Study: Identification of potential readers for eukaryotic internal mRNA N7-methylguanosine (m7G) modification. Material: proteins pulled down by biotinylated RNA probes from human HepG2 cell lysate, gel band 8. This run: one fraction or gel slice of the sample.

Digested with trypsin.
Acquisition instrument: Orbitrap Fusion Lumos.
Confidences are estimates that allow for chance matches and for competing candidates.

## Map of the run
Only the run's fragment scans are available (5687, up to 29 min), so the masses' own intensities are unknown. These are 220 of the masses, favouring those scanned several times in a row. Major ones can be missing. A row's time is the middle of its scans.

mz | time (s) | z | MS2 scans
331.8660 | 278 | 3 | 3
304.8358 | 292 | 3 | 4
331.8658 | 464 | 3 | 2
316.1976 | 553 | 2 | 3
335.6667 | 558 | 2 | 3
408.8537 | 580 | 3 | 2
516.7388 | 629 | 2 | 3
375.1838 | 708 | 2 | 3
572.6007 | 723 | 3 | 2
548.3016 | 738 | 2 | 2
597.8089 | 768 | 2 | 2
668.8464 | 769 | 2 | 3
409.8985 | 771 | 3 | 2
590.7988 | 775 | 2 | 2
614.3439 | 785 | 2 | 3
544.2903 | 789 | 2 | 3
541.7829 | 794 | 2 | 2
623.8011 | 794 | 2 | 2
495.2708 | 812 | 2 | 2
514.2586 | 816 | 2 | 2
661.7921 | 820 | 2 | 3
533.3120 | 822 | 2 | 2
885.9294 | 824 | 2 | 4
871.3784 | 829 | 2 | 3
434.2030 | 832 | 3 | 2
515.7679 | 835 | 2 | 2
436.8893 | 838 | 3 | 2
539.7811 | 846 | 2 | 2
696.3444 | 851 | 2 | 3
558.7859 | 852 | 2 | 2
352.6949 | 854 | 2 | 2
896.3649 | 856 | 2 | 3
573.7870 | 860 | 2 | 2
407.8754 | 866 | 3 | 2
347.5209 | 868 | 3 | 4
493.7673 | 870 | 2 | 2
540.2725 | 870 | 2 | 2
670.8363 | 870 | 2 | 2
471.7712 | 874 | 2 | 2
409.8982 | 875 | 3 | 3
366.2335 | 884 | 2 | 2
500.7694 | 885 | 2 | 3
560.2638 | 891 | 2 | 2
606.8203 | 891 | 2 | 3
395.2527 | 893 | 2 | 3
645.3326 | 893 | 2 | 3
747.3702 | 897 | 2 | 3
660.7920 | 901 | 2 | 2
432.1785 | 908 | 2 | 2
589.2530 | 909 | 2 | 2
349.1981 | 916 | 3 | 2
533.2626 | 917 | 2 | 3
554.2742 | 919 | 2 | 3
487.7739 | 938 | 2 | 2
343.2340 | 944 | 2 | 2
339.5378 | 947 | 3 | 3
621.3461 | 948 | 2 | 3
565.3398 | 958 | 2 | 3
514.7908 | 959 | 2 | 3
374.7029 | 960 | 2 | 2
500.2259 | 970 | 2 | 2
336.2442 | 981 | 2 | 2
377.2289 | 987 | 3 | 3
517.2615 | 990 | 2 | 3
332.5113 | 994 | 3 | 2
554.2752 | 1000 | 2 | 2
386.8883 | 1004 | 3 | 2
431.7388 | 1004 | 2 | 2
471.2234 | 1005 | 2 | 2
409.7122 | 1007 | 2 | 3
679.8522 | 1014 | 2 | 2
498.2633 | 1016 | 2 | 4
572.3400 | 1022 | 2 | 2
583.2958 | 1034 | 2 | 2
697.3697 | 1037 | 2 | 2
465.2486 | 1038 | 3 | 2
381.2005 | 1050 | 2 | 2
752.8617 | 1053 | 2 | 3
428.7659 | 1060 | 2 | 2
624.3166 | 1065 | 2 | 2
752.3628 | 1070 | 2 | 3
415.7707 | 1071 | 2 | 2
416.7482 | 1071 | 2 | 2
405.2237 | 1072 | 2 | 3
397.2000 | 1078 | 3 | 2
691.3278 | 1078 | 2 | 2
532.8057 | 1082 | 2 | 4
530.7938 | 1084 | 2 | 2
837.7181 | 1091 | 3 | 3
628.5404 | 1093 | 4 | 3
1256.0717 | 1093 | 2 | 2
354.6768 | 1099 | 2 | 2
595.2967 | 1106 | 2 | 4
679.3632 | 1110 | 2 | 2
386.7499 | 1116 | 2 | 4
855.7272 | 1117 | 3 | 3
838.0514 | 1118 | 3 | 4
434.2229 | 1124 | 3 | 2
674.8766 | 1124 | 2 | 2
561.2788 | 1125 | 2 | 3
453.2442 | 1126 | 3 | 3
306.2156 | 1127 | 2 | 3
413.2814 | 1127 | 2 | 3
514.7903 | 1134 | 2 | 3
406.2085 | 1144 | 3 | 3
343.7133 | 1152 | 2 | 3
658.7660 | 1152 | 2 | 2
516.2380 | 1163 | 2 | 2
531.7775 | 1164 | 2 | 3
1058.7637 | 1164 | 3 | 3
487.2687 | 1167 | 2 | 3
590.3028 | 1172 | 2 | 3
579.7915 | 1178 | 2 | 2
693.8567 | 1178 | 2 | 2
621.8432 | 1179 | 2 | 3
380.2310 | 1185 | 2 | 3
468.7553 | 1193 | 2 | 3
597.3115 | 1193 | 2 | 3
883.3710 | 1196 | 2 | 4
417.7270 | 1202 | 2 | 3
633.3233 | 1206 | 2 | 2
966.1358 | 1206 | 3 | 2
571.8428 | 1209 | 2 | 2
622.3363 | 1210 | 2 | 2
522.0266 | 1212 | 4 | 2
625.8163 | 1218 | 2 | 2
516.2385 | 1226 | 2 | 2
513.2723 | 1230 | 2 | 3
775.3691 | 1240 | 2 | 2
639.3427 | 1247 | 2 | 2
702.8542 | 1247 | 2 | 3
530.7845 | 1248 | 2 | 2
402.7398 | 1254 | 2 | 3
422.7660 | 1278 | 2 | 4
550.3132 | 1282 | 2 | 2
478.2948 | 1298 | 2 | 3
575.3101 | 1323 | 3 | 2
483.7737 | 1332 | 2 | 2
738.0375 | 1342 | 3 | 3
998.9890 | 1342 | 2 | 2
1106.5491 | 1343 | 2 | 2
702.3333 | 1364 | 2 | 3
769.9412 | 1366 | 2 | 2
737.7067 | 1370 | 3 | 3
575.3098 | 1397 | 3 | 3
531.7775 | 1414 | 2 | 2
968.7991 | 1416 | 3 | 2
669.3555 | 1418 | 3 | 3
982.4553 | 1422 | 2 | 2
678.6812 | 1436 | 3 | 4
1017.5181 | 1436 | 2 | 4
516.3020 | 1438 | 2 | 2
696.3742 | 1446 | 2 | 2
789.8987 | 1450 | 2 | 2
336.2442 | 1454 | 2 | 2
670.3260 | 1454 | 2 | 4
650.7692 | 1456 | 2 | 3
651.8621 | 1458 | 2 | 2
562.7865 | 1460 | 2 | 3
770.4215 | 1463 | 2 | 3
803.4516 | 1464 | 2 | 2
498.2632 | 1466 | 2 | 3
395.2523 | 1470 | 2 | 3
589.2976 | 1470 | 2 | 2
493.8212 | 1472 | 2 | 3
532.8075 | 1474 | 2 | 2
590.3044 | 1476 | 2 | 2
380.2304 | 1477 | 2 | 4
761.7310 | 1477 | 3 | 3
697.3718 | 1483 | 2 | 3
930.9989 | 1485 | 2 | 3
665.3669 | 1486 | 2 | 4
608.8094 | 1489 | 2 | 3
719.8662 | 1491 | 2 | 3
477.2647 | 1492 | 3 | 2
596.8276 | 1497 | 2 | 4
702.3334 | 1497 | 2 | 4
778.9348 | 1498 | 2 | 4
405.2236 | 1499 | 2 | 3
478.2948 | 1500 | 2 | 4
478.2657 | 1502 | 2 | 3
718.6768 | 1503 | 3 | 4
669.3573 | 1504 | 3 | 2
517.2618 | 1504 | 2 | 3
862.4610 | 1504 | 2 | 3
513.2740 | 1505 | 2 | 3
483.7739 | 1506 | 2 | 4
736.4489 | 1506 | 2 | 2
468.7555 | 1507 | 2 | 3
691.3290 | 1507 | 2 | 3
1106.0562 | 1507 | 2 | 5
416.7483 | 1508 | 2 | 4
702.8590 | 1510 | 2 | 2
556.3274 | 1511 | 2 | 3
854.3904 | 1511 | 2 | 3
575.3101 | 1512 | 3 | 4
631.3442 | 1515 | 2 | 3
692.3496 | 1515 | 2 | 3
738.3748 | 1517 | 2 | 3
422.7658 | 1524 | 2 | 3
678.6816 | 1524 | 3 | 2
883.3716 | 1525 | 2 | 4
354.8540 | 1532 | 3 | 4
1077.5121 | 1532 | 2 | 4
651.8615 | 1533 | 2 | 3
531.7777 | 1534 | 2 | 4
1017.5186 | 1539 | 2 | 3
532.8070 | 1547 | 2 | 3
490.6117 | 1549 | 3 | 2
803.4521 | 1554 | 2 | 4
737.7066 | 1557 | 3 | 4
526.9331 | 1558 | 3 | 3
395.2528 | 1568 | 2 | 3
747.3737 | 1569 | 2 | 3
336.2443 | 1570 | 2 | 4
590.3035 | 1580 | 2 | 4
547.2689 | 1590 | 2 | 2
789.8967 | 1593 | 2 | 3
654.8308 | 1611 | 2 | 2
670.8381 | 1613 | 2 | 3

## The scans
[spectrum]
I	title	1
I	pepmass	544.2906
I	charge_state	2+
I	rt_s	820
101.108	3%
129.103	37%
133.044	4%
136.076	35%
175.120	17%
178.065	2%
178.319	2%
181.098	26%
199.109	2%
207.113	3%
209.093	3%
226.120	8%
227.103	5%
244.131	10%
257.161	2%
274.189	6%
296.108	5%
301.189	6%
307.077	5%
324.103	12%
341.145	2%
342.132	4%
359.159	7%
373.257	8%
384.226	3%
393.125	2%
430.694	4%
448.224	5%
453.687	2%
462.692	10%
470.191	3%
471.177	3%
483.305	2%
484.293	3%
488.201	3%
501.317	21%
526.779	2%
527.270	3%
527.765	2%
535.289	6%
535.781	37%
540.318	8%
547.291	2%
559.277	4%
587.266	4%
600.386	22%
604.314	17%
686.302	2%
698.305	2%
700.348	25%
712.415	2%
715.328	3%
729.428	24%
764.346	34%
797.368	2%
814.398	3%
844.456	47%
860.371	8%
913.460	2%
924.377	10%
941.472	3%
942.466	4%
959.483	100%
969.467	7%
Fragment annotation: 175.120 y1, 274.189 y2, 373.257 y3, 501.317 y4, 600.386 y5, 729.428 y6, 844.456 y7, 959.483 y8, 244.131 b2, 359.159 b3, 488.201 b4, 587.266 b5, 715.328 b6, 814.398 b7, 913.460 b8, 257.161 y2-NH3, 483.305 y4-H2O, 484.293 y4-NH3, 941.472 y8-H2O, 942.466 y8-NH3, 226.120 b2-H2O, 227.103 b2-NH3, 341.145 b3-H2O, 342.132 b3-NH3, 470.191 b4-H2O, 471.177 b4-NH3, 698.305 b6-NH3, 797.368 b7-NH3, 101.108 a1, 559.277 a5, 535.289 precursor-H2O++, 535.781 precursor-NH3++
Assignment: KDDEVQVVR
Match confidence: 99%
Could also be: none close
From: Large ribosomal subunit protein uL24 (RPL26, P61254) (or a close relative)

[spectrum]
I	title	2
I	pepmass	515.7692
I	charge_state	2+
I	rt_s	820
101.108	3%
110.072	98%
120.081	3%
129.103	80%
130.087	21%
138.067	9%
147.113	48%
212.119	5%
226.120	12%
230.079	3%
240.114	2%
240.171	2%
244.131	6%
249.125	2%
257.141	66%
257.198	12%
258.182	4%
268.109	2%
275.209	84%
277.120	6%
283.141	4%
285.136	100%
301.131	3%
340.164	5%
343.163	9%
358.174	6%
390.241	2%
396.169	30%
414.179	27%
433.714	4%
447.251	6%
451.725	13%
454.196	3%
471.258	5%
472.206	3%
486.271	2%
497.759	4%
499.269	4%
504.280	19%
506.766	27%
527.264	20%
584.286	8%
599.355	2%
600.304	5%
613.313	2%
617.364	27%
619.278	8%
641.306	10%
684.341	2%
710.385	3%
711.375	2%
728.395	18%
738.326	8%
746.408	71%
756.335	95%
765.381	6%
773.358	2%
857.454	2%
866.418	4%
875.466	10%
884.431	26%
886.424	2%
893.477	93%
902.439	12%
Fragment annotation: 147.113 y1, 275.209 y2, 390.241 y3, 504.280 y5, 617.364 y6, 746.408 y7, 893.477 y8, 285.136 b2, 414.179 b3, 527.264 b4, 584.286 b5, 641.306 b6, 756.335 b7, 884.431 b8, 129.103 y1-H2O, 130.087 y1-NH3, 257.198 y2-H2O, 258.182 y2-NH3, 486.271 y5-H2O, 244.131 y5-NH3++, 599.355 y6-H2O, 728.395 y7-H2O, 875.466 y8-H2O, 396.169 b3-H2O, 738.326 b7-H2O, 866.418 b8-H2O, 433.714 b8-H2O++, 257.141 a2, 499.269 a4, 613.313 a6, 506.766 precursor-H2O++, 230.079 int(GGD), 249.125 int(FE-CO), 277.120 int(FE), 343.163 int(LGGD), 358.174 int(GGDK), 101.108 immonium K, 110.072 immonium H, 120.081 immonium F
Assignment: HFELGGDKK
Match confidence: 99%
Could also be: none close
From: Large ribosomal subunit protein eL42 (RPL36A, P83881) (or a close relative)

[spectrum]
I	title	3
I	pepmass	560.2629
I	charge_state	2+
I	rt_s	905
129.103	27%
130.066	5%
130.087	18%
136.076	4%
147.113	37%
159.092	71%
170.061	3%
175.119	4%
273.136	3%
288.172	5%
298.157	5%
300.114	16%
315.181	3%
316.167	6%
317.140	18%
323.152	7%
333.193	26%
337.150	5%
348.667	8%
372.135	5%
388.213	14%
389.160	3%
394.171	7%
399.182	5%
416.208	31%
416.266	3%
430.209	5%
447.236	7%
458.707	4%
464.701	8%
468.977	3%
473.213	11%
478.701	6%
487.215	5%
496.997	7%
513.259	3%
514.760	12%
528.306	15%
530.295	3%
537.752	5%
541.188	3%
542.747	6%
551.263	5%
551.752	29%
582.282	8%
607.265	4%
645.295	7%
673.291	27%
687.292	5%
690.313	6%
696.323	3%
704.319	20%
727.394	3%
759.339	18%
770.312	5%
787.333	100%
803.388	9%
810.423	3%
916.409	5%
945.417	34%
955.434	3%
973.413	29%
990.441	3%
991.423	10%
Fragment annotation: 147.113 y1, 333.193 y2, 447.236 y3, 607.265 y4, 704.319 y5, 803.388 y6, 317.140 b2, 416.208 b3, 513.259 b4, 673.291 b5, 337.150 b5++, 787.333 b6, 394.171 b6++, 973.413 b7, 487.215 b7++, 129.103 y1-H2O, 130.087 y1-NH3, 315.181 y2-H2O, 316.167 y2-NH3, 430.209 y3-NH3, 687.292 y5-NH3, 300.114 b2-NH3, 399.182 b3-NH3, 770.312 b6-NH3, 478.701 b7-NH3++, 388.213 a3, 645.295 a5, 759.339 a6, 945.417 a7, 551.263 precursor-H2O++, 551.752 precursor-NH3++, 372.135 int(PC[Carbamidomethyl]N), 159.092 immonium W
Assignment: C[Carbamidomethyl]RVPC[Carbamidomethyl]NWK
Match confidence: 99%
Could also be: none close
From: Midkine (MDK, P21741)

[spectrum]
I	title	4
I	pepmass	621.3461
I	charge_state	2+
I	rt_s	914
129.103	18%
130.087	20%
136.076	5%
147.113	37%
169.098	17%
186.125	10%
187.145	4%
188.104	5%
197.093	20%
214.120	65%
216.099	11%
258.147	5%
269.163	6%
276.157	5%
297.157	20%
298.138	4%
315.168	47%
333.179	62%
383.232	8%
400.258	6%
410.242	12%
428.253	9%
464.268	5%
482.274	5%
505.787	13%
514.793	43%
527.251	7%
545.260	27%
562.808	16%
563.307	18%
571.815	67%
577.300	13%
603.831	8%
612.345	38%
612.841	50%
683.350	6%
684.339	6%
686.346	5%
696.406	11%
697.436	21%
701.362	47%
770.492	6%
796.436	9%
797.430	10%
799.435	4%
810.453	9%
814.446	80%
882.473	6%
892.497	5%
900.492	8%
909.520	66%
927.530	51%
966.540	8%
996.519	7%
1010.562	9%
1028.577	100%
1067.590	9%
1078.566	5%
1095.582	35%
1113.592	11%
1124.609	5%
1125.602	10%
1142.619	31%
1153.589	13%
Fragment annotation: 147.113 y1, 276.157 y2, 333.179 y3, 545.260 y5, 701.362 y6, 814.446 y7, 927.530 y8, 464.268 y8++, 1028.577 y9, 514.793 y9++, 1142.619 y10, 571.815 y10++, 214.120 b2, 315.168 b3, 428.253 b4, 697.436 b6, 909.520 b8, 966.540 b9, 1095.582 b10, 129.103 y1-H2O, 130.087 y1-NH3, 258.147 y2-H2O, 527.251 y5-H2O, 683.350 y6-H2O, 684.339 y6-NH3, 796.436 y7-H2O, 1010.562 y9-H2O, 505.787 y9-H2O++, 1124.609 y10-H2O, 1125.602 y10-NH3, 562.808 y10-H2O++, 563.307 y10-NH3++, 197.093 b2-NH3, 297.157 b3-H2O, 298.138 b3-NH3, 410.242 b4-H2O, 892.497 b8-NH3, 1078.566 b10-NH3, 186.125 a2, 400.258 a4, 1067.590 a10, 612.345 precursor-H2O++, 612.841 precursor-NH3++, 188.104 int(NT-CO), 216.099 int(NT), 482.274 int(IRPD)
Assignment: VNTLIRPDGEK
Match confidence: 99%
Could also be: none close
From: Large ribosomal subunit protein uL23 (RPL23A, P62750)

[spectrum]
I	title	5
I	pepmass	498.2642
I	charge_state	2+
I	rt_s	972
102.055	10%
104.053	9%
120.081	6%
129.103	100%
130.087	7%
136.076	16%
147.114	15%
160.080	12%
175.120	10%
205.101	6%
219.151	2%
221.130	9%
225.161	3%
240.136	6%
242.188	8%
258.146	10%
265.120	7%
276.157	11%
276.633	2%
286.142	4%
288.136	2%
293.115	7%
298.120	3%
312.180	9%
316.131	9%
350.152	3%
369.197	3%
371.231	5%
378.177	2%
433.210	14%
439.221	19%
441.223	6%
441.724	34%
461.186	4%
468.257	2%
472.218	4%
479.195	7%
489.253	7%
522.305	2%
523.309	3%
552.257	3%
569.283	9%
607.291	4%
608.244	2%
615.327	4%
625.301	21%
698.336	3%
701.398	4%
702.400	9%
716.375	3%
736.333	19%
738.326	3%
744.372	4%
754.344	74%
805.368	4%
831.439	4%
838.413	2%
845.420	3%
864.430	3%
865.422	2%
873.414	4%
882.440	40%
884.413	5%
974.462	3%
Fragment annotation: 147.114 y1, 276.157 y2, 439.221 y3, 625.301 y4, 754.344 y5, 882.440 y6, 441.724 y6++, 242.188 b2, 371.231 b3, 129.103 y1-H2O, 130.087 y1-NH3, 258.146 y2-H2O, 607.291 y4-H2O, 736.333 y5-H2O, 864.430 y6-H2O, 865.422 y6-NH3, 433.210 y6-NH3++, 225.161 b2-NH3, 265.120 int(YE-CO), 288.136 int(EW-CO), 293.115 int(YE), 298.120 int(EW-H2O), 316.131 int(EW), 350.152 int(WY), 461.186 int(EWY-H2O), 479.195 int(EWY), 102.055 immonium E, 136.076 immonium Y
Assignment: IKEWYEK
Match confidence: 99%
Could also be: none close
From: Keratin, type I cytoskeletal 10 (KRT10, P13645) (or a close relative), a common contaminant

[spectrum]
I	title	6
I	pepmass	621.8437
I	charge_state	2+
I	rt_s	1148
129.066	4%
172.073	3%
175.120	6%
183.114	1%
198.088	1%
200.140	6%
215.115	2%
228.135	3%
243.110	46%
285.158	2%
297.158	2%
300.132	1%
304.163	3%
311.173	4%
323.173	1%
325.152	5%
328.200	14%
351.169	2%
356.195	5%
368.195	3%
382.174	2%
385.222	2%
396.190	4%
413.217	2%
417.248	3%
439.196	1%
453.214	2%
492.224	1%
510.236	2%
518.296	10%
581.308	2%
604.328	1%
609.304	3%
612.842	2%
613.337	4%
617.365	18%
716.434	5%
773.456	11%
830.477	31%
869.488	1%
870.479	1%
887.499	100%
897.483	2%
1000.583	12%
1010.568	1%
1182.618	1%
Fragment annotation: 175.120 y1, 304.163 y2, 417.248 y3, 518.296 y4, 617.365 y5, 716.434 y6, 773.456 y7, 830.477 y8, 887.499 y9, 1000.583 y10, 129.066 b2, 243.110 b3, 356.195 b4, 413.217 b5, 869.488 y9-H2O, 870.479 y9-NH3, 396.190 b5-NH3, 453.214 b6-NH3, 510.236 b7-NH3, 609.304 b8-NH3, 215.115 a3, 328.200 a4, 385.222 a5, 612.842 precursor-H2O++, 613.337 precursor-NH3++, 172.073 int(GN), 200.140 int(NL-CO), 228.135 int(NL), 285.158 int(GNL)
Assignment: AGNLGGGVVTIER
Match confidence: 99%
Could also be: none close
From: Large ribosomal subunit protein eL22 (RPL22, P35268)

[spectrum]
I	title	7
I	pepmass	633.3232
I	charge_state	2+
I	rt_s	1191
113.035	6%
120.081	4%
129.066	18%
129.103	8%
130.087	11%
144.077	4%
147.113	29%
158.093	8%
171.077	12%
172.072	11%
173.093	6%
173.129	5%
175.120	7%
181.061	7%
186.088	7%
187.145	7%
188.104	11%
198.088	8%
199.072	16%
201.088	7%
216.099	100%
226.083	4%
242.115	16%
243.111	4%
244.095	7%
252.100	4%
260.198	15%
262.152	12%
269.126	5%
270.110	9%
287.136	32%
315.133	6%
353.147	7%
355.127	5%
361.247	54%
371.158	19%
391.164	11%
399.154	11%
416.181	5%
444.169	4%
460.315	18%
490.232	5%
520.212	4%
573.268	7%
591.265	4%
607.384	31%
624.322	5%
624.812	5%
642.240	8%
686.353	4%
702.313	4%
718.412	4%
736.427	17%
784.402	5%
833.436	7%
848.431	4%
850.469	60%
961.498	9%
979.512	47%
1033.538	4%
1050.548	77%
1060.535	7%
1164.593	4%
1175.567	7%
Fragment annotation: 147.113 y1, 260.198 y2, 361.247 y3, 460.315 y4, 607.384 y5, 736.427 y6, 850.469 y7, 979.512 y8, 1050.548 y9, 1164.593 y10, 216.099 b2, 287.136 b3, 416.181 b4, 129.103 y1-H2O, 130.087 y1-NH3, 718.412 y6-H2O, 833.436 y7-NH3, 961.498 y8-H2O, 198.088 b2-H2O, 199.072 b2-NH3, 269.126 b3-H2O, 270.110 b3-NH3, 399.154 b4-NH3, 642.240 b6-NH3, 188.104 a2, 624.322 precursor-H2O++, 624.812 precursor-NH3++, 158.093 int(NA-CO), 173.093 int(AE-CO), 186.088 int(NA), 201.088 int(AE), 226.083 int(EN-H2O), 244.095 int(EN), 315.133 int(NAE), 391.164 int(NEF), 490.232 int(NEFV), 120.081 immonium F
Assignment: TNAENEFVTIK
Match confidence: 99%
Could also be: none close
From: Keratin, type II cytoskeletal 1 (KRT1, P04264) (or a close relative), a common contaminant

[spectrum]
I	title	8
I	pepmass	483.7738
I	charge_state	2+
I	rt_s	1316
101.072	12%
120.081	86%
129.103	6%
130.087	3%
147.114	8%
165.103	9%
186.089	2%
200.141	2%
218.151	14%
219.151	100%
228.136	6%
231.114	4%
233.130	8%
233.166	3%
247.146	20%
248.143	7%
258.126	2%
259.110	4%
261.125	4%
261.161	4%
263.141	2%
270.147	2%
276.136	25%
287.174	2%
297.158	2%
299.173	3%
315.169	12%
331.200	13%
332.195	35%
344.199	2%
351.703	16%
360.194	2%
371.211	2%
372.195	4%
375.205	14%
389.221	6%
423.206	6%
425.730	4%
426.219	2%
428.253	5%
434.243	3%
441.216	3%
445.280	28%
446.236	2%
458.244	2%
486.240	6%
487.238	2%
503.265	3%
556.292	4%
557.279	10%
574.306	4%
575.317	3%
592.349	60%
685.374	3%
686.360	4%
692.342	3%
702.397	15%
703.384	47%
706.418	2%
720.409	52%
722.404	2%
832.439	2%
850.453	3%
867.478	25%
Fragment annotation: 147.114 y1, 218.151 y2, 332.195 y3, 445.280 y4, 592.349 y5, 720.409 y6, 867.478 y7, 434.243 y7++, 247.146 b2, 375.205 b3, 129.103 y1-H2O, 130.087 y1-NH3, 200.141 y2-H2O, 315.169 y3-NH3, 428.253 y4-NH3, 575.317 y5-NH3, 703.384 y6-NH3, 850.453 y7-NH3, 425.730 y7-NH3++, 219.151 a2, 186.089 int(NA), 228.136 int(LN), 233.166 int(FL-CO), 248.143 int(FQ-CO), 261.161 int(FL), 276.136 int(FQ), 299.173 int(LNA), 389.221 int(QFL), 423.206 int(FQF), 503.265 int(QFLN), 101.072 immonium Q, 120.081 immonium F
Assignment: VFQFLNAK
Match confidence: 99%
Could also be: none close
From: Large ribosomal subunit protein eL24 (RPL24, P83731)

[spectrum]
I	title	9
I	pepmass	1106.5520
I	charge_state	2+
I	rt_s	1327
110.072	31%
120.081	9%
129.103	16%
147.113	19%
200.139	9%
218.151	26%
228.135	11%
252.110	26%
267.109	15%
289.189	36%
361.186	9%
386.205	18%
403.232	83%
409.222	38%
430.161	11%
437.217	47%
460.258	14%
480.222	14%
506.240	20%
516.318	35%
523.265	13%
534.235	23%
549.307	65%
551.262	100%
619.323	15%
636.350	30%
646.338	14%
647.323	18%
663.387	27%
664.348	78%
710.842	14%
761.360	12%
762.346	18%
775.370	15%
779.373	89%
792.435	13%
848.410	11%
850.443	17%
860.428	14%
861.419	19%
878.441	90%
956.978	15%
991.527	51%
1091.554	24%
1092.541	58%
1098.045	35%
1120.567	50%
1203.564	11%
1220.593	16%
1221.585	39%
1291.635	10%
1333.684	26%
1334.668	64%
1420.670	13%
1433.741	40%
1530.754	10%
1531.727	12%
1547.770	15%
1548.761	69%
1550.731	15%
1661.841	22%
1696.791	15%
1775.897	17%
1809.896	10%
Fragment annotation: 147.113 y1, 218.151 y2, 289.189 y3, 403.232 y4, 516.318 y5, 663.387 y6, 792.435 y7, 1092.541 y10, 1221.585 y11, 1334.668 y12, 1433.741 y13, 1548.761 y14, 1661.841 y15, 1775.897 y16, 956.978 y17++, 437.217 b4, 551.262 b5, 664.348 b6, 779.373 b7, 878.441 b8, 991.527 b9, 1120.567 b10, 1291.635 b12, 1420.670 b13, 710.842 b13++, 775.370 b14++, 1696.791 b15, 1809.896 b16, 129.103 y1-H2O, 200.139 y2-H2O, 386.205 y4-NH3, 1203.564 y11-H2O, 1530.754 y14-H2O, 534.235 b5-NH3, 646.338 b6-H2O, 647.323 b6-NH3, 761.360 b7-H2O, 762.346 b7-NH3, 860.428 b8-H2O, 861.419 b8-NH3, 1531.727 b14-H2O, 409.222 a4, 523.265 a5, 636.350 a6, 850.443 a8, 1098.045 precursor-NH3++, 228.135 int(NI), 252.110 int(HN), 267.109 int(EH), 430.161 int(EGNE), 480.222 int(HNID), 110.072 immonium H, 120.081 immonium F
Assignment: LGEHNIDVLEGNEQ[Deamidated]FINAAK
Match confidence: 99%
Could also be: none close
From: Trypsin (P00761, Sus scrofa), a common contaminant

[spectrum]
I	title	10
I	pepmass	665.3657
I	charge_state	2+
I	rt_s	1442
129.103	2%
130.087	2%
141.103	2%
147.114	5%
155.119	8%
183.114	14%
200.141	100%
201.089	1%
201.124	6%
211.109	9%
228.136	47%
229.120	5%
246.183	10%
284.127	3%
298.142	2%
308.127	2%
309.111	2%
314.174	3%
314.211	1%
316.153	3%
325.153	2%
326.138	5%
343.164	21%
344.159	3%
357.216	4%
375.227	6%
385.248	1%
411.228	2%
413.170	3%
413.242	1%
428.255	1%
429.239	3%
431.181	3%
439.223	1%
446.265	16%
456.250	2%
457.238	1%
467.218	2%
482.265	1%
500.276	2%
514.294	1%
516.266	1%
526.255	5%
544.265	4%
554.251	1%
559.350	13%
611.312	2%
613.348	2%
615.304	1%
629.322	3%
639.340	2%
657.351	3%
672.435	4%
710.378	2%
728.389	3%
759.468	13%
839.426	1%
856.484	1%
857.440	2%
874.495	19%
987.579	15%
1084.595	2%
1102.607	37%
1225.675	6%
Fragment annotation: 147.114 y1, 246.183 y2, 375.227 y3, 446.265 y4, 559.350 y5, 672.435 y6, 759.468 y7, 874.495 y8, 987.579 y9, 1102.607 y10, 228.136 b2, 343.164 b3, 456.250 b4, 129.103 y1-H2O, 130.087 y1-NH3, 357.216 y3-H2O, 428.255 y4-H2O, 429.239 y4-NH3, 856.484 y8-H2O, 1084.595 y10-H2O, 211.109 b2-NH3, 325.153 b3-H2O, 326.138 b3-NH3, 439.223 b4-NH3, 554.251 b5-NH3, 200.141 a2, 183.114 int(SI-H2O), 201.089 int(AE), 201.124 int(SI), 229.120 int(LD), 298.142 int(LDS-H2O), 314.174 int(IAE), 314.211 int(SII), 316.153 int(LDS), 385.248 int(SIIA), 413.242 int(IAEV), 431.181 int(DLDS)
Assignment: NLDLDSIIAEVK
Match confidence: 99%
Could also be: none close
From: Keratin, type II cytoskeletal 2 epidermal (KRT2, P35908) (or a close relative), a common contaminant

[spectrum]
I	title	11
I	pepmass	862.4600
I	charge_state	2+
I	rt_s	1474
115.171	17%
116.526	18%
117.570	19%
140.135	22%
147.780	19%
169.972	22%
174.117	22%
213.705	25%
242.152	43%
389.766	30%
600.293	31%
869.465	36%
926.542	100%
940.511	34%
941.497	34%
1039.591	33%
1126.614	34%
Fragment annotation: 600.293 y5, 869.465 y8, 940.511 y9, 1039.591 y10, 1126.614 y11, 242.152 b2
Assignment: LQGEGLSVAGIVC[Carbamidomethyl]HVGK
Match confidence: 90%
Could also be: none close
From: Dehydrogenase/reductase SDR family member 2, mitochondrial (DHRS2, Q13268)

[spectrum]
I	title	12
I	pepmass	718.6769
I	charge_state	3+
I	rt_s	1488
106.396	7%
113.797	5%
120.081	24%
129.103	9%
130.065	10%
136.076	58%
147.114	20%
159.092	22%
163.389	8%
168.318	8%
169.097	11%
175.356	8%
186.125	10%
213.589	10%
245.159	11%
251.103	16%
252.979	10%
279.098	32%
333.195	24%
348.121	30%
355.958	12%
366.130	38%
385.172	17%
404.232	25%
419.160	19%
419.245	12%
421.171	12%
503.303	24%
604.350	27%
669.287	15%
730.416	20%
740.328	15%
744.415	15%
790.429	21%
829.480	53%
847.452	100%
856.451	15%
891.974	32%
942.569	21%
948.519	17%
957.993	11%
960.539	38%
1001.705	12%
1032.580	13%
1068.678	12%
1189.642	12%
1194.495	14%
Fragment annotation: 147.114 y1, 333.195 y2, 404.232 y3, 503.303 y4, 604.350 y5, 790.429 y6, 847.452 y7, 960.539 y8, 1189.642 y11, 279.098 b2, 366.130 b3, 1194.495 b13, 129.103 y1-H2O, 348.121 b3-H2O, 419.160 b4-H2O, 251.103 a2, 169.097 int(AP), 385.172 int(PATD), 136.076 immonium Y, 159.092 immonium W
Assignment: YDSAPATDGSGTALGWTVAWK
Match confidence: 99%
Could also be: none close
From: Streptavidin (P22629, Streptomyces avidinii), a common contaminant

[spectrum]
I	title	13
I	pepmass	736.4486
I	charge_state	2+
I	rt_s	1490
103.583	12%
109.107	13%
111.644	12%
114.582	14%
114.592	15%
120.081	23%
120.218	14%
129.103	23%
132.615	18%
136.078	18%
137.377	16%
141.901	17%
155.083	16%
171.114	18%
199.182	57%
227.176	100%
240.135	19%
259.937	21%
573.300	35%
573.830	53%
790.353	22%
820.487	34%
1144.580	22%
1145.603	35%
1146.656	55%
Fragment annotation: 820.487 y8, 1146.656 y11, 573.830 y11++, 227.176 b2, 129.103 y1-H2O, 199.182 a2, 171.114 int(IG), 136.078 immonium Y
Assignment: LLVPTQYVGAIIGK
Match confidence: 60%
Could also be: none close
From: Insulin-like growth factor 2 mRNA-binding protein 1 (IGF2BP1, Q9NZI8), if the peptide is right

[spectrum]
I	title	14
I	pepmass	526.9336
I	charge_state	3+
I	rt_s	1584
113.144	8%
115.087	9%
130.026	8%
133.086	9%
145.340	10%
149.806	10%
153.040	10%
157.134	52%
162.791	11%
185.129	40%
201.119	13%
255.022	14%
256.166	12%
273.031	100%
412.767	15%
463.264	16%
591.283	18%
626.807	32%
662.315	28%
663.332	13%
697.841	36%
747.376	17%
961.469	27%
Fragment annotation: 747.376 y6, 591.283 y10++, 626.807 y11++, 662.315 y12++, 697.841 y13++, 185.129 b2, 256.166 b3, 961.469 b10, 157.134 a2
Assignment: ALAAAGYDVEKNNSR
Match confidence: 90%
Could also be: none close
From: Histone H1.2 (H1-2, P16403) (or a close relative)

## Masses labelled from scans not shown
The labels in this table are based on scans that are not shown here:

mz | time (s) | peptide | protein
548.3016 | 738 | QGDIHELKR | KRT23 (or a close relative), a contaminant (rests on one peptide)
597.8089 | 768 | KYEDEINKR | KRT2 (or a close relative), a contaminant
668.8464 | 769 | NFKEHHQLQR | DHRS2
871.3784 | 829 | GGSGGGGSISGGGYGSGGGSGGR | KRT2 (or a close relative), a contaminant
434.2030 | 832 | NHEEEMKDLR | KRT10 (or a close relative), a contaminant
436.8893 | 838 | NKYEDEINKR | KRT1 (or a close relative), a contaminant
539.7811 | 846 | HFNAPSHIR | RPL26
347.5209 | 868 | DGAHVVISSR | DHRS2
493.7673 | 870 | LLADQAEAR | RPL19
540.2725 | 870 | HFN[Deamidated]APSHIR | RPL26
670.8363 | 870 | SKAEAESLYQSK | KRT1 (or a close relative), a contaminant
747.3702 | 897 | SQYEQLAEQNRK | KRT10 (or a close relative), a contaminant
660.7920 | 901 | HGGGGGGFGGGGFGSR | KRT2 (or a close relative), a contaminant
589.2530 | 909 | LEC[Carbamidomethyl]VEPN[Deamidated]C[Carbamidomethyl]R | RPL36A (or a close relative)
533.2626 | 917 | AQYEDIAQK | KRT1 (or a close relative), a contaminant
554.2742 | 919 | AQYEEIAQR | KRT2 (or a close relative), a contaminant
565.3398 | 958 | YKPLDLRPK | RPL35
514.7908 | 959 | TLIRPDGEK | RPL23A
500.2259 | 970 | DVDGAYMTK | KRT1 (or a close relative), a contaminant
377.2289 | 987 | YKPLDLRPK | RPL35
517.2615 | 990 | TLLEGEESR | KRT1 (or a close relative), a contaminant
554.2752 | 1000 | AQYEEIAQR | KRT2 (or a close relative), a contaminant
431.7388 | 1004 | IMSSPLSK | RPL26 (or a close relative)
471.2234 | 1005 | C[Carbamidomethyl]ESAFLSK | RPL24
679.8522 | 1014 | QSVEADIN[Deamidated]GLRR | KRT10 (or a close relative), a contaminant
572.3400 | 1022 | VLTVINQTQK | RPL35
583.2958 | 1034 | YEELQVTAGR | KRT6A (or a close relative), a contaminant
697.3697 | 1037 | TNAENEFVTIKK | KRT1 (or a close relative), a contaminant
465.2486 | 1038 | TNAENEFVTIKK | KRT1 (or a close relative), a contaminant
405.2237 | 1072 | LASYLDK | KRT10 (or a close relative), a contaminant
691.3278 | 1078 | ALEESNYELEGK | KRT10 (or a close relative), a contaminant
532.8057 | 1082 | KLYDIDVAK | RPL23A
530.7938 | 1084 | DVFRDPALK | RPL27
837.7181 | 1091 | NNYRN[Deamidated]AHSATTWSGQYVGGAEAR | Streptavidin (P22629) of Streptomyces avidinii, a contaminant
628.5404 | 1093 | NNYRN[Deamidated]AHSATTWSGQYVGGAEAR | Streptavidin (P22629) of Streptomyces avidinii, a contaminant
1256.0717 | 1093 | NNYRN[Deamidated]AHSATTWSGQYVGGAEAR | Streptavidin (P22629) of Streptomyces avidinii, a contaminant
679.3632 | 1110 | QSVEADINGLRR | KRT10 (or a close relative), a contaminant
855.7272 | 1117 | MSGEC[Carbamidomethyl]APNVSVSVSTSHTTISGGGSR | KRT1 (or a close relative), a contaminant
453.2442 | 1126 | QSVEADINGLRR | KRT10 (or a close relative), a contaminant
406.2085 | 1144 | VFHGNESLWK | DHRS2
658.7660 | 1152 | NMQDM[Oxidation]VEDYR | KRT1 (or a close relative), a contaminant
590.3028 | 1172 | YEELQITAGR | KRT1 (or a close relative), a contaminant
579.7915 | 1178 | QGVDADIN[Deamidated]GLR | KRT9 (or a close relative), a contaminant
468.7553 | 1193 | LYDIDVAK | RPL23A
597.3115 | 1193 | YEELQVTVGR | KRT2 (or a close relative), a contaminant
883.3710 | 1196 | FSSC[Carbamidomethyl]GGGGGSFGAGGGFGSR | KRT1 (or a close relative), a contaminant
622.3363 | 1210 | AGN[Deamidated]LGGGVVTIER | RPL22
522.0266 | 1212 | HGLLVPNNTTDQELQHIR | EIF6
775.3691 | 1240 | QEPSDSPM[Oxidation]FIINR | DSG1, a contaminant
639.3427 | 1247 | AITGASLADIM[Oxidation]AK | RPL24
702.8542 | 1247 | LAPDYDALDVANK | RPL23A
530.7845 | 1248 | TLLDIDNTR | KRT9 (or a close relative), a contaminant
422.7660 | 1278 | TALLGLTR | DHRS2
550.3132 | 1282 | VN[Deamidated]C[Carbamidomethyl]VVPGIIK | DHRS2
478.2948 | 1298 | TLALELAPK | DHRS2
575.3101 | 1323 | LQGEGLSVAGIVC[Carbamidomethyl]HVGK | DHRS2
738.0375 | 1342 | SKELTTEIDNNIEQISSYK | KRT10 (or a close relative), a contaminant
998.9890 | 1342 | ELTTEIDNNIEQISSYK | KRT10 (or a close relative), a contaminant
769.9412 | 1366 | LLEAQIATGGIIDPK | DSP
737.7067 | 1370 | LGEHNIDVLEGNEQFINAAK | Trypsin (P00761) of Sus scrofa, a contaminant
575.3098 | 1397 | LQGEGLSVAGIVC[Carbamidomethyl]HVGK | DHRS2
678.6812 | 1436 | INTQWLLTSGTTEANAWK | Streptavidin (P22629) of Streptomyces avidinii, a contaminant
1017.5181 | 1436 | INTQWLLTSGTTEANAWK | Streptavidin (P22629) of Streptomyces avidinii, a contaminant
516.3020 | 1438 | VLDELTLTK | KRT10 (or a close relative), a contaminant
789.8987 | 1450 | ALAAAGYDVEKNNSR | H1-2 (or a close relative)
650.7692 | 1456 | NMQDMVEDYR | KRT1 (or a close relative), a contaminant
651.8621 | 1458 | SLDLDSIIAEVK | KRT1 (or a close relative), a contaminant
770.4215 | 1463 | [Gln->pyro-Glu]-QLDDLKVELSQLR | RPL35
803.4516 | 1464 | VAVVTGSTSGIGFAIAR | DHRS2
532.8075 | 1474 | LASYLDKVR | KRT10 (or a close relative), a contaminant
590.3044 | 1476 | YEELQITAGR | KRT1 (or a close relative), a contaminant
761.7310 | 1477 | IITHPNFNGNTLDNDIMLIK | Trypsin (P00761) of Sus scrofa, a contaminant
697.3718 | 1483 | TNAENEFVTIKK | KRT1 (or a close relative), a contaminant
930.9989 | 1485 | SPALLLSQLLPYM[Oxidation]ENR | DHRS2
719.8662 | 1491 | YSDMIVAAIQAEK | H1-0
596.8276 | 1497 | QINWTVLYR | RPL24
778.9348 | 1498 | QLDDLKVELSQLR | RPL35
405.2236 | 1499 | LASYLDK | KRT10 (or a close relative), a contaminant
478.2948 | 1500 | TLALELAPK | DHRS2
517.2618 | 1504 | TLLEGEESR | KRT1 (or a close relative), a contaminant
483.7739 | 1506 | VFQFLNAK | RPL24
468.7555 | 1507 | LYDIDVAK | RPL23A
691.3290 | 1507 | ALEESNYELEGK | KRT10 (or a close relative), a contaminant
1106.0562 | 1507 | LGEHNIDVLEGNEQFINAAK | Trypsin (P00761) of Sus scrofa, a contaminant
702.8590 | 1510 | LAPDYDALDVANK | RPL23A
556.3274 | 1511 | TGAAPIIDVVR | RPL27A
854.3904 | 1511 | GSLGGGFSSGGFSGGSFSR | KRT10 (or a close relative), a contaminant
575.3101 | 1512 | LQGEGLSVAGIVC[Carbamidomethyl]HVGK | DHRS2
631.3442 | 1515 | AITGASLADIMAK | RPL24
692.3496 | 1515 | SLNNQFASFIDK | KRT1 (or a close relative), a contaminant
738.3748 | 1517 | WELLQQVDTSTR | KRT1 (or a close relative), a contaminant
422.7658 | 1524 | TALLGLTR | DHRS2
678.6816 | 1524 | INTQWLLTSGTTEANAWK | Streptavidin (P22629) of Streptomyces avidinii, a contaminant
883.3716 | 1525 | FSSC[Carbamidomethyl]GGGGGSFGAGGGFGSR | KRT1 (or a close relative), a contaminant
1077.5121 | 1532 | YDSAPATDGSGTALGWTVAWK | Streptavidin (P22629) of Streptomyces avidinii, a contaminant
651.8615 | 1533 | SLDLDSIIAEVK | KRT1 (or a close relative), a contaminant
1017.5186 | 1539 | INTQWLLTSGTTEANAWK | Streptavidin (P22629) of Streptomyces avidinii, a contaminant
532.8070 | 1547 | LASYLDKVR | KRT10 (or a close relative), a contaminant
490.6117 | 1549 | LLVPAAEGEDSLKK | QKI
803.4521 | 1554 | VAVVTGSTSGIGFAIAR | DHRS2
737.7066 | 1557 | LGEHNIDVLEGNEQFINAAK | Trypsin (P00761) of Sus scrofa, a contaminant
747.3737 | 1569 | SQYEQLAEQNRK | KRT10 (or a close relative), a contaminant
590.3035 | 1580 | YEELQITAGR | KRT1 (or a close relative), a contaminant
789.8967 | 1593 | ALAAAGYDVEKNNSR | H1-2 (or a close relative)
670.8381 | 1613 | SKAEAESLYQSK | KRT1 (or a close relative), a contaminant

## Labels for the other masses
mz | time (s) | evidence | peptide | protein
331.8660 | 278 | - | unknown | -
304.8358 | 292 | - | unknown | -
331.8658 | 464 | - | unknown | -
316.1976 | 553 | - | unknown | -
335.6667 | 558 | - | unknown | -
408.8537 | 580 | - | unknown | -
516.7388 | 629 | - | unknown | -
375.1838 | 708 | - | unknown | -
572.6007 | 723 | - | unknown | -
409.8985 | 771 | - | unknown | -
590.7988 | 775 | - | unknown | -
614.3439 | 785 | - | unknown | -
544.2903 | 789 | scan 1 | KDDEVQVVR | RPL26 (or a close relative)
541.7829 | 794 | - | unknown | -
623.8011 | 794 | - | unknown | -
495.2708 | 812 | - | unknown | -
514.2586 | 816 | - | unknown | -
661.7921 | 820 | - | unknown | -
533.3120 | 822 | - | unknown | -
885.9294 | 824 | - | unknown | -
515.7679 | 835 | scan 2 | HFELGGDKK | RPL36A (or a close relative)
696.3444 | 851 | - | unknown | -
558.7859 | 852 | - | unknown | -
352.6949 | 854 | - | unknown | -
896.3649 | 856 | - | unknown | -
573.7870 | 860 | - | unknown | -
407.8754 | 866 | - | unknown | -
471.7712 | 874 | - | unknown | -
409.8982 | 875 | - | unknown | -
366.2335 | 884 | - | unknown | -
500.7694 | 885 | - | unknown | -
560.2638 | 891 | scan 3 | C[Carbamidomethyl]RVPC[Carbamidomethyl]NWK | MDK
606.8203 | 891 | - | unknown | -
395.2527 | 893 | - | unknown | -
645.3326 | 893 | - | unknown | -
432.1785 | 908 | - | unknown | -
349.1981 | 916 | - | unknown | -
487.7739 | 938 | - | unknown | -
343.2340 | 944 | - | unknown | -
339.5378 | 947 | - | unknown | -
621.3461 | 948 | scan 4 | VNTLIRPDGEK | RPL23A
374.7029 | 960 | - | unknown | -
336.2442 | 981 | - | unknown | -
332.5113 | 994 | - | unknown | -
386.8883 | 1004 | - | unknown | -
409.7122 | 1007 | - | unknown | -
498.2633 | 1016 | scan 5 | IKEWYEK | KRT10 (or a close relative), a contaminant
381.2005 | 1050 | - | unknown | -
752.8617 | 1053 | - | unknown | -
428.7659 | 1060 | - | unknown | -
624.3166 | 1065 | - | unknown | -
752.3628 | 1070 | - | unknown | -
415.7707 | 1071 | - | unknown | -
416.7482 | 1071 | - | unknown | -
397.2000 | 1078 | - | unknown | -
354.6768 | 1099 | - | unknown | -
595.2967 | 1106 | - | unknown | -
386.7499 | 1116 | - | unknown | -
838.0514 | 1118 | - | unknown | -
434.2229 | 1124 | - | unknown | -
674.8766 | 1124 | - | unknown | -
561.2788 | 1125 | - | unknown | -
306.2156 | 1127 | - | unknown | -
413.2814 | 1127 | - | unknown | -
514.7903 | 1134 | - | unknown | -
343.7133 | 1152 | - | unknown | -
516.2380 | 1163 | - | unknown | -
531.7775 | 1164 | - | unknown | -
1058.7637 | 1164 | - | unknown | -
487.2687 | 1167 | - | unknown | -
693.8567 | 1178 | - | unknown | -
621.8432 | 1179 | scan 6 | AGNLGGGVVTIER | RPL22
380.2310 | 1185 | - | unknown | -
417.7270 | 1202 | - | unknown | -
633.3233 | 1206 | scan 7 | TNAENEFVTIK | KRT1 (or a close relative), a contaminant
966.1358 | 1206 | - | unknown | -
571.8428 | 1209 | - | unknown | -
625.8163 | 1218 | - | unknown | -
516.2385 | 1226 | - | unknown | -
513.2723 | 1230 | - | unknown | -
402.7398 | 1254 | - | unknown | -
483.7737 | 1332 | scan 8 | VFQFLNAK | RPL24
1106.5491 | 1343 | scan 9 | LGEHNIDVLEGNEQ[Deamidated]FINAAK | Trypsin (P00761) of Sus scrofa, a contaminant
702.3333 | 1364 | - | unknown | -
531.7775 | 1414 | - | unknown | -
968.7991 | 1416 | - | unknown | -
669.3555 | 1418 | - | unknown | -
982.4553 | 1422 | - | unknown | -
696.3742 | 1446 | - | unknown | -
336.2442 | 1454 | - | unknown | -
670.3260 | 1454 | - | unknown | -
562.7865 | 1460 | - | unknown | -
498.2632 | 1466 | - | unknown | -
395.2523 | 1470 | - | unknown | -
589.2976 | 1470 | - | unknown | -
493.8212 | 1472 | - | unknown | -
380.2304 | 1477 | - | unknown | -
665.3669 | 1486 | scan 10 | NLDLDSIIAEVK | KRT2 (or a close relative), a contaminant
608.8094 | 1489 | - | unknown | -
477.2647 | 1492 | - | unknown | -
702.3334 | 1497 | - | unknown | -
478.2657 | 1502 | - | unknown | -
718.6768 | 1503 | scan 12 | YDSAPATDGSGTALGWTVAWK | Streptavidin (P22629) of Streptomyces avidinii, a contaminant
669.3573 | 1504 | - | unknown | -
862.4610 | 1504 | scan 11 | LQGEGLSVAGIVC[Carbamidomethyl]HVGK | DHRS2
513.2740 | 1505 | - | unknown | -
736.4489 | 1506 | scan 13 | LLVPTQYVGAIIGK (uncertain) | IGF2BP1, if the peptide is right
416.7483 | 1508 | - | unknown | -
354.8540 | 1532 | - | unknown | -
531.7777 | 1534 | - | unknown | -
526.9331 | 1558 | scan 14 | ALAAAGYDVEKNNSR | H1-2 (or a close relative)
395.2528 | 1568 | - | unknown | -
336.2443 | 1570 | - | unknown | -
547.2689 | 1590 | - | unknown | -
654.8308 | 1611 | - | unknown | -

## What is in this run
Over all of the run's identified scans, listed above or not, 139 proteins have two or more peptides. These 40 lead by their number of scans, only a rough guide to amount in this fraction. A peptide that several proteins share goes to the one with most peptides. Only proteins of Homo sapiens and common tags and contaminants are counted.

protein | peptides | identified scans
Keratin, type II cytoskeletal 1 (KRT1, P04264), a common contaminant | 48 | 149
Streptavidin (P22629, Streptomyces avidinii), a common contaminant | 15 | 135
Keratin, type I cytoskeletal 10 (KRT10, P13645), a common contaminant | 41 | 133
Dehydrogenase/reductase SDR family member 2, mitochondrial (DHRS2, Q13268) | 28 | 121
Keratin, type II cytoskeletal 2 epidermal (KRT2, P35908), a common contaminant | 54 | 115
Keratin, type I cytoskeletal 9 (KRT9, P35527), a common contaminant | 40 | 82
Large ribosomal subunit protein uL23 (RPL23A, P62750) | 21 | 72
Histone H1.2 (H1-2, P16403) | 12 | 72
Trypsin (P00761, Sus scrofa), a common contaminant | 7 | 65
Large ribosomal subunit protein uL24 (RPL26, P61254) | 19 | 50
Large ribosomal subunit protein eL24 (RPL24, P83731) | 14 | 42
Keratin, type I cytoskeletal 14 (KRT14, P02533), a common contaminant | 23 | 36
KH domain-containing RNA-binding protein QKI (QKI, Q96PU8) | 17 | 34
Large ribosomal subunit protein uL22 (RPL17, P18621) | 14 | 31
Keratin, type II cytoskeletal 5 (KRT5, P13647), a common contaminant | 25 | 30
Large ribosomal subunit protein uL29 (RPL35, P42766) | 9 | 30
Insulin-like growth factor 2 mRNA-binding protein 1 (IGF2BP1, Q9NZI8) | 20 | 27
Keratin, type II cytoskeletal 71 (KRT71, Q3SY84), a common contaminant | 21 | 26
Large ribosomal subunit protein eL19 (RPL19, P84098) | 13 | 24
Cell growth-regulating nucleolar protein (LYAR, Q9NX58) | 15 | 22
Large ribosomal subunit protein uL16 (RPL10, P27635) | 11 | 22
Keratin, type II cuticular Hb6 (KRT86, O43790), a common contaminant | 16 | 21
Desmoplakin (DSP, P15924) | 18 | 20
Cleavage and polyadenylation specificity factor subunit 4 (CPSF4, O95639) | 13 | 20
Large ribosomal subunit protein uL15 (RPL27A, P46776) | 12 | 20
Small ribosomal subunit protein uS17 (RPS11, P62280) | 10 | 20
Histone H1.0 (H1-0, P07305) | 9 | 20
Hornerin (HRNR, Q86YZ3), a common contaminant | 9 | 20
Large ribosomal subunit protein eL27 (RPL27, P61353) | 10 | 19
Midkine (MDK, P21741) | 10 | 18
Large ribosomal subunit protein eL42 (RPL36A, P83881) | 9 | 18
Keratinocyte proline-rich protein (KPRP, Q5T749), a common contaminant | 14 | 16
Keratin, type II cytoskeletal 1b (KRT77, Q7Z794), a common contaminant | 13 | 16
Small ribosomal subunit protein eS8 (RPS8, P62241) | 12 | 16
Large ribosomal subunit protein eL22 (RPL22, P35268) | 7 | 15
Complement component 1 Q subcomponent-binding protein, mitochondrial (C1QBP, Q07021) | 8 | 14
Junction plakoglobin (JUP, P14923) | 13 | 13
Filaggrin-2 (FLG2, Q5D862), a common contaminant | 11 | 13
Large ribosomal subunit protein uL14 (RPL23, P62829) | 7 | 13
Eukaryotic translation initiation factor 6 (EIF6, P56537) | 6 | 13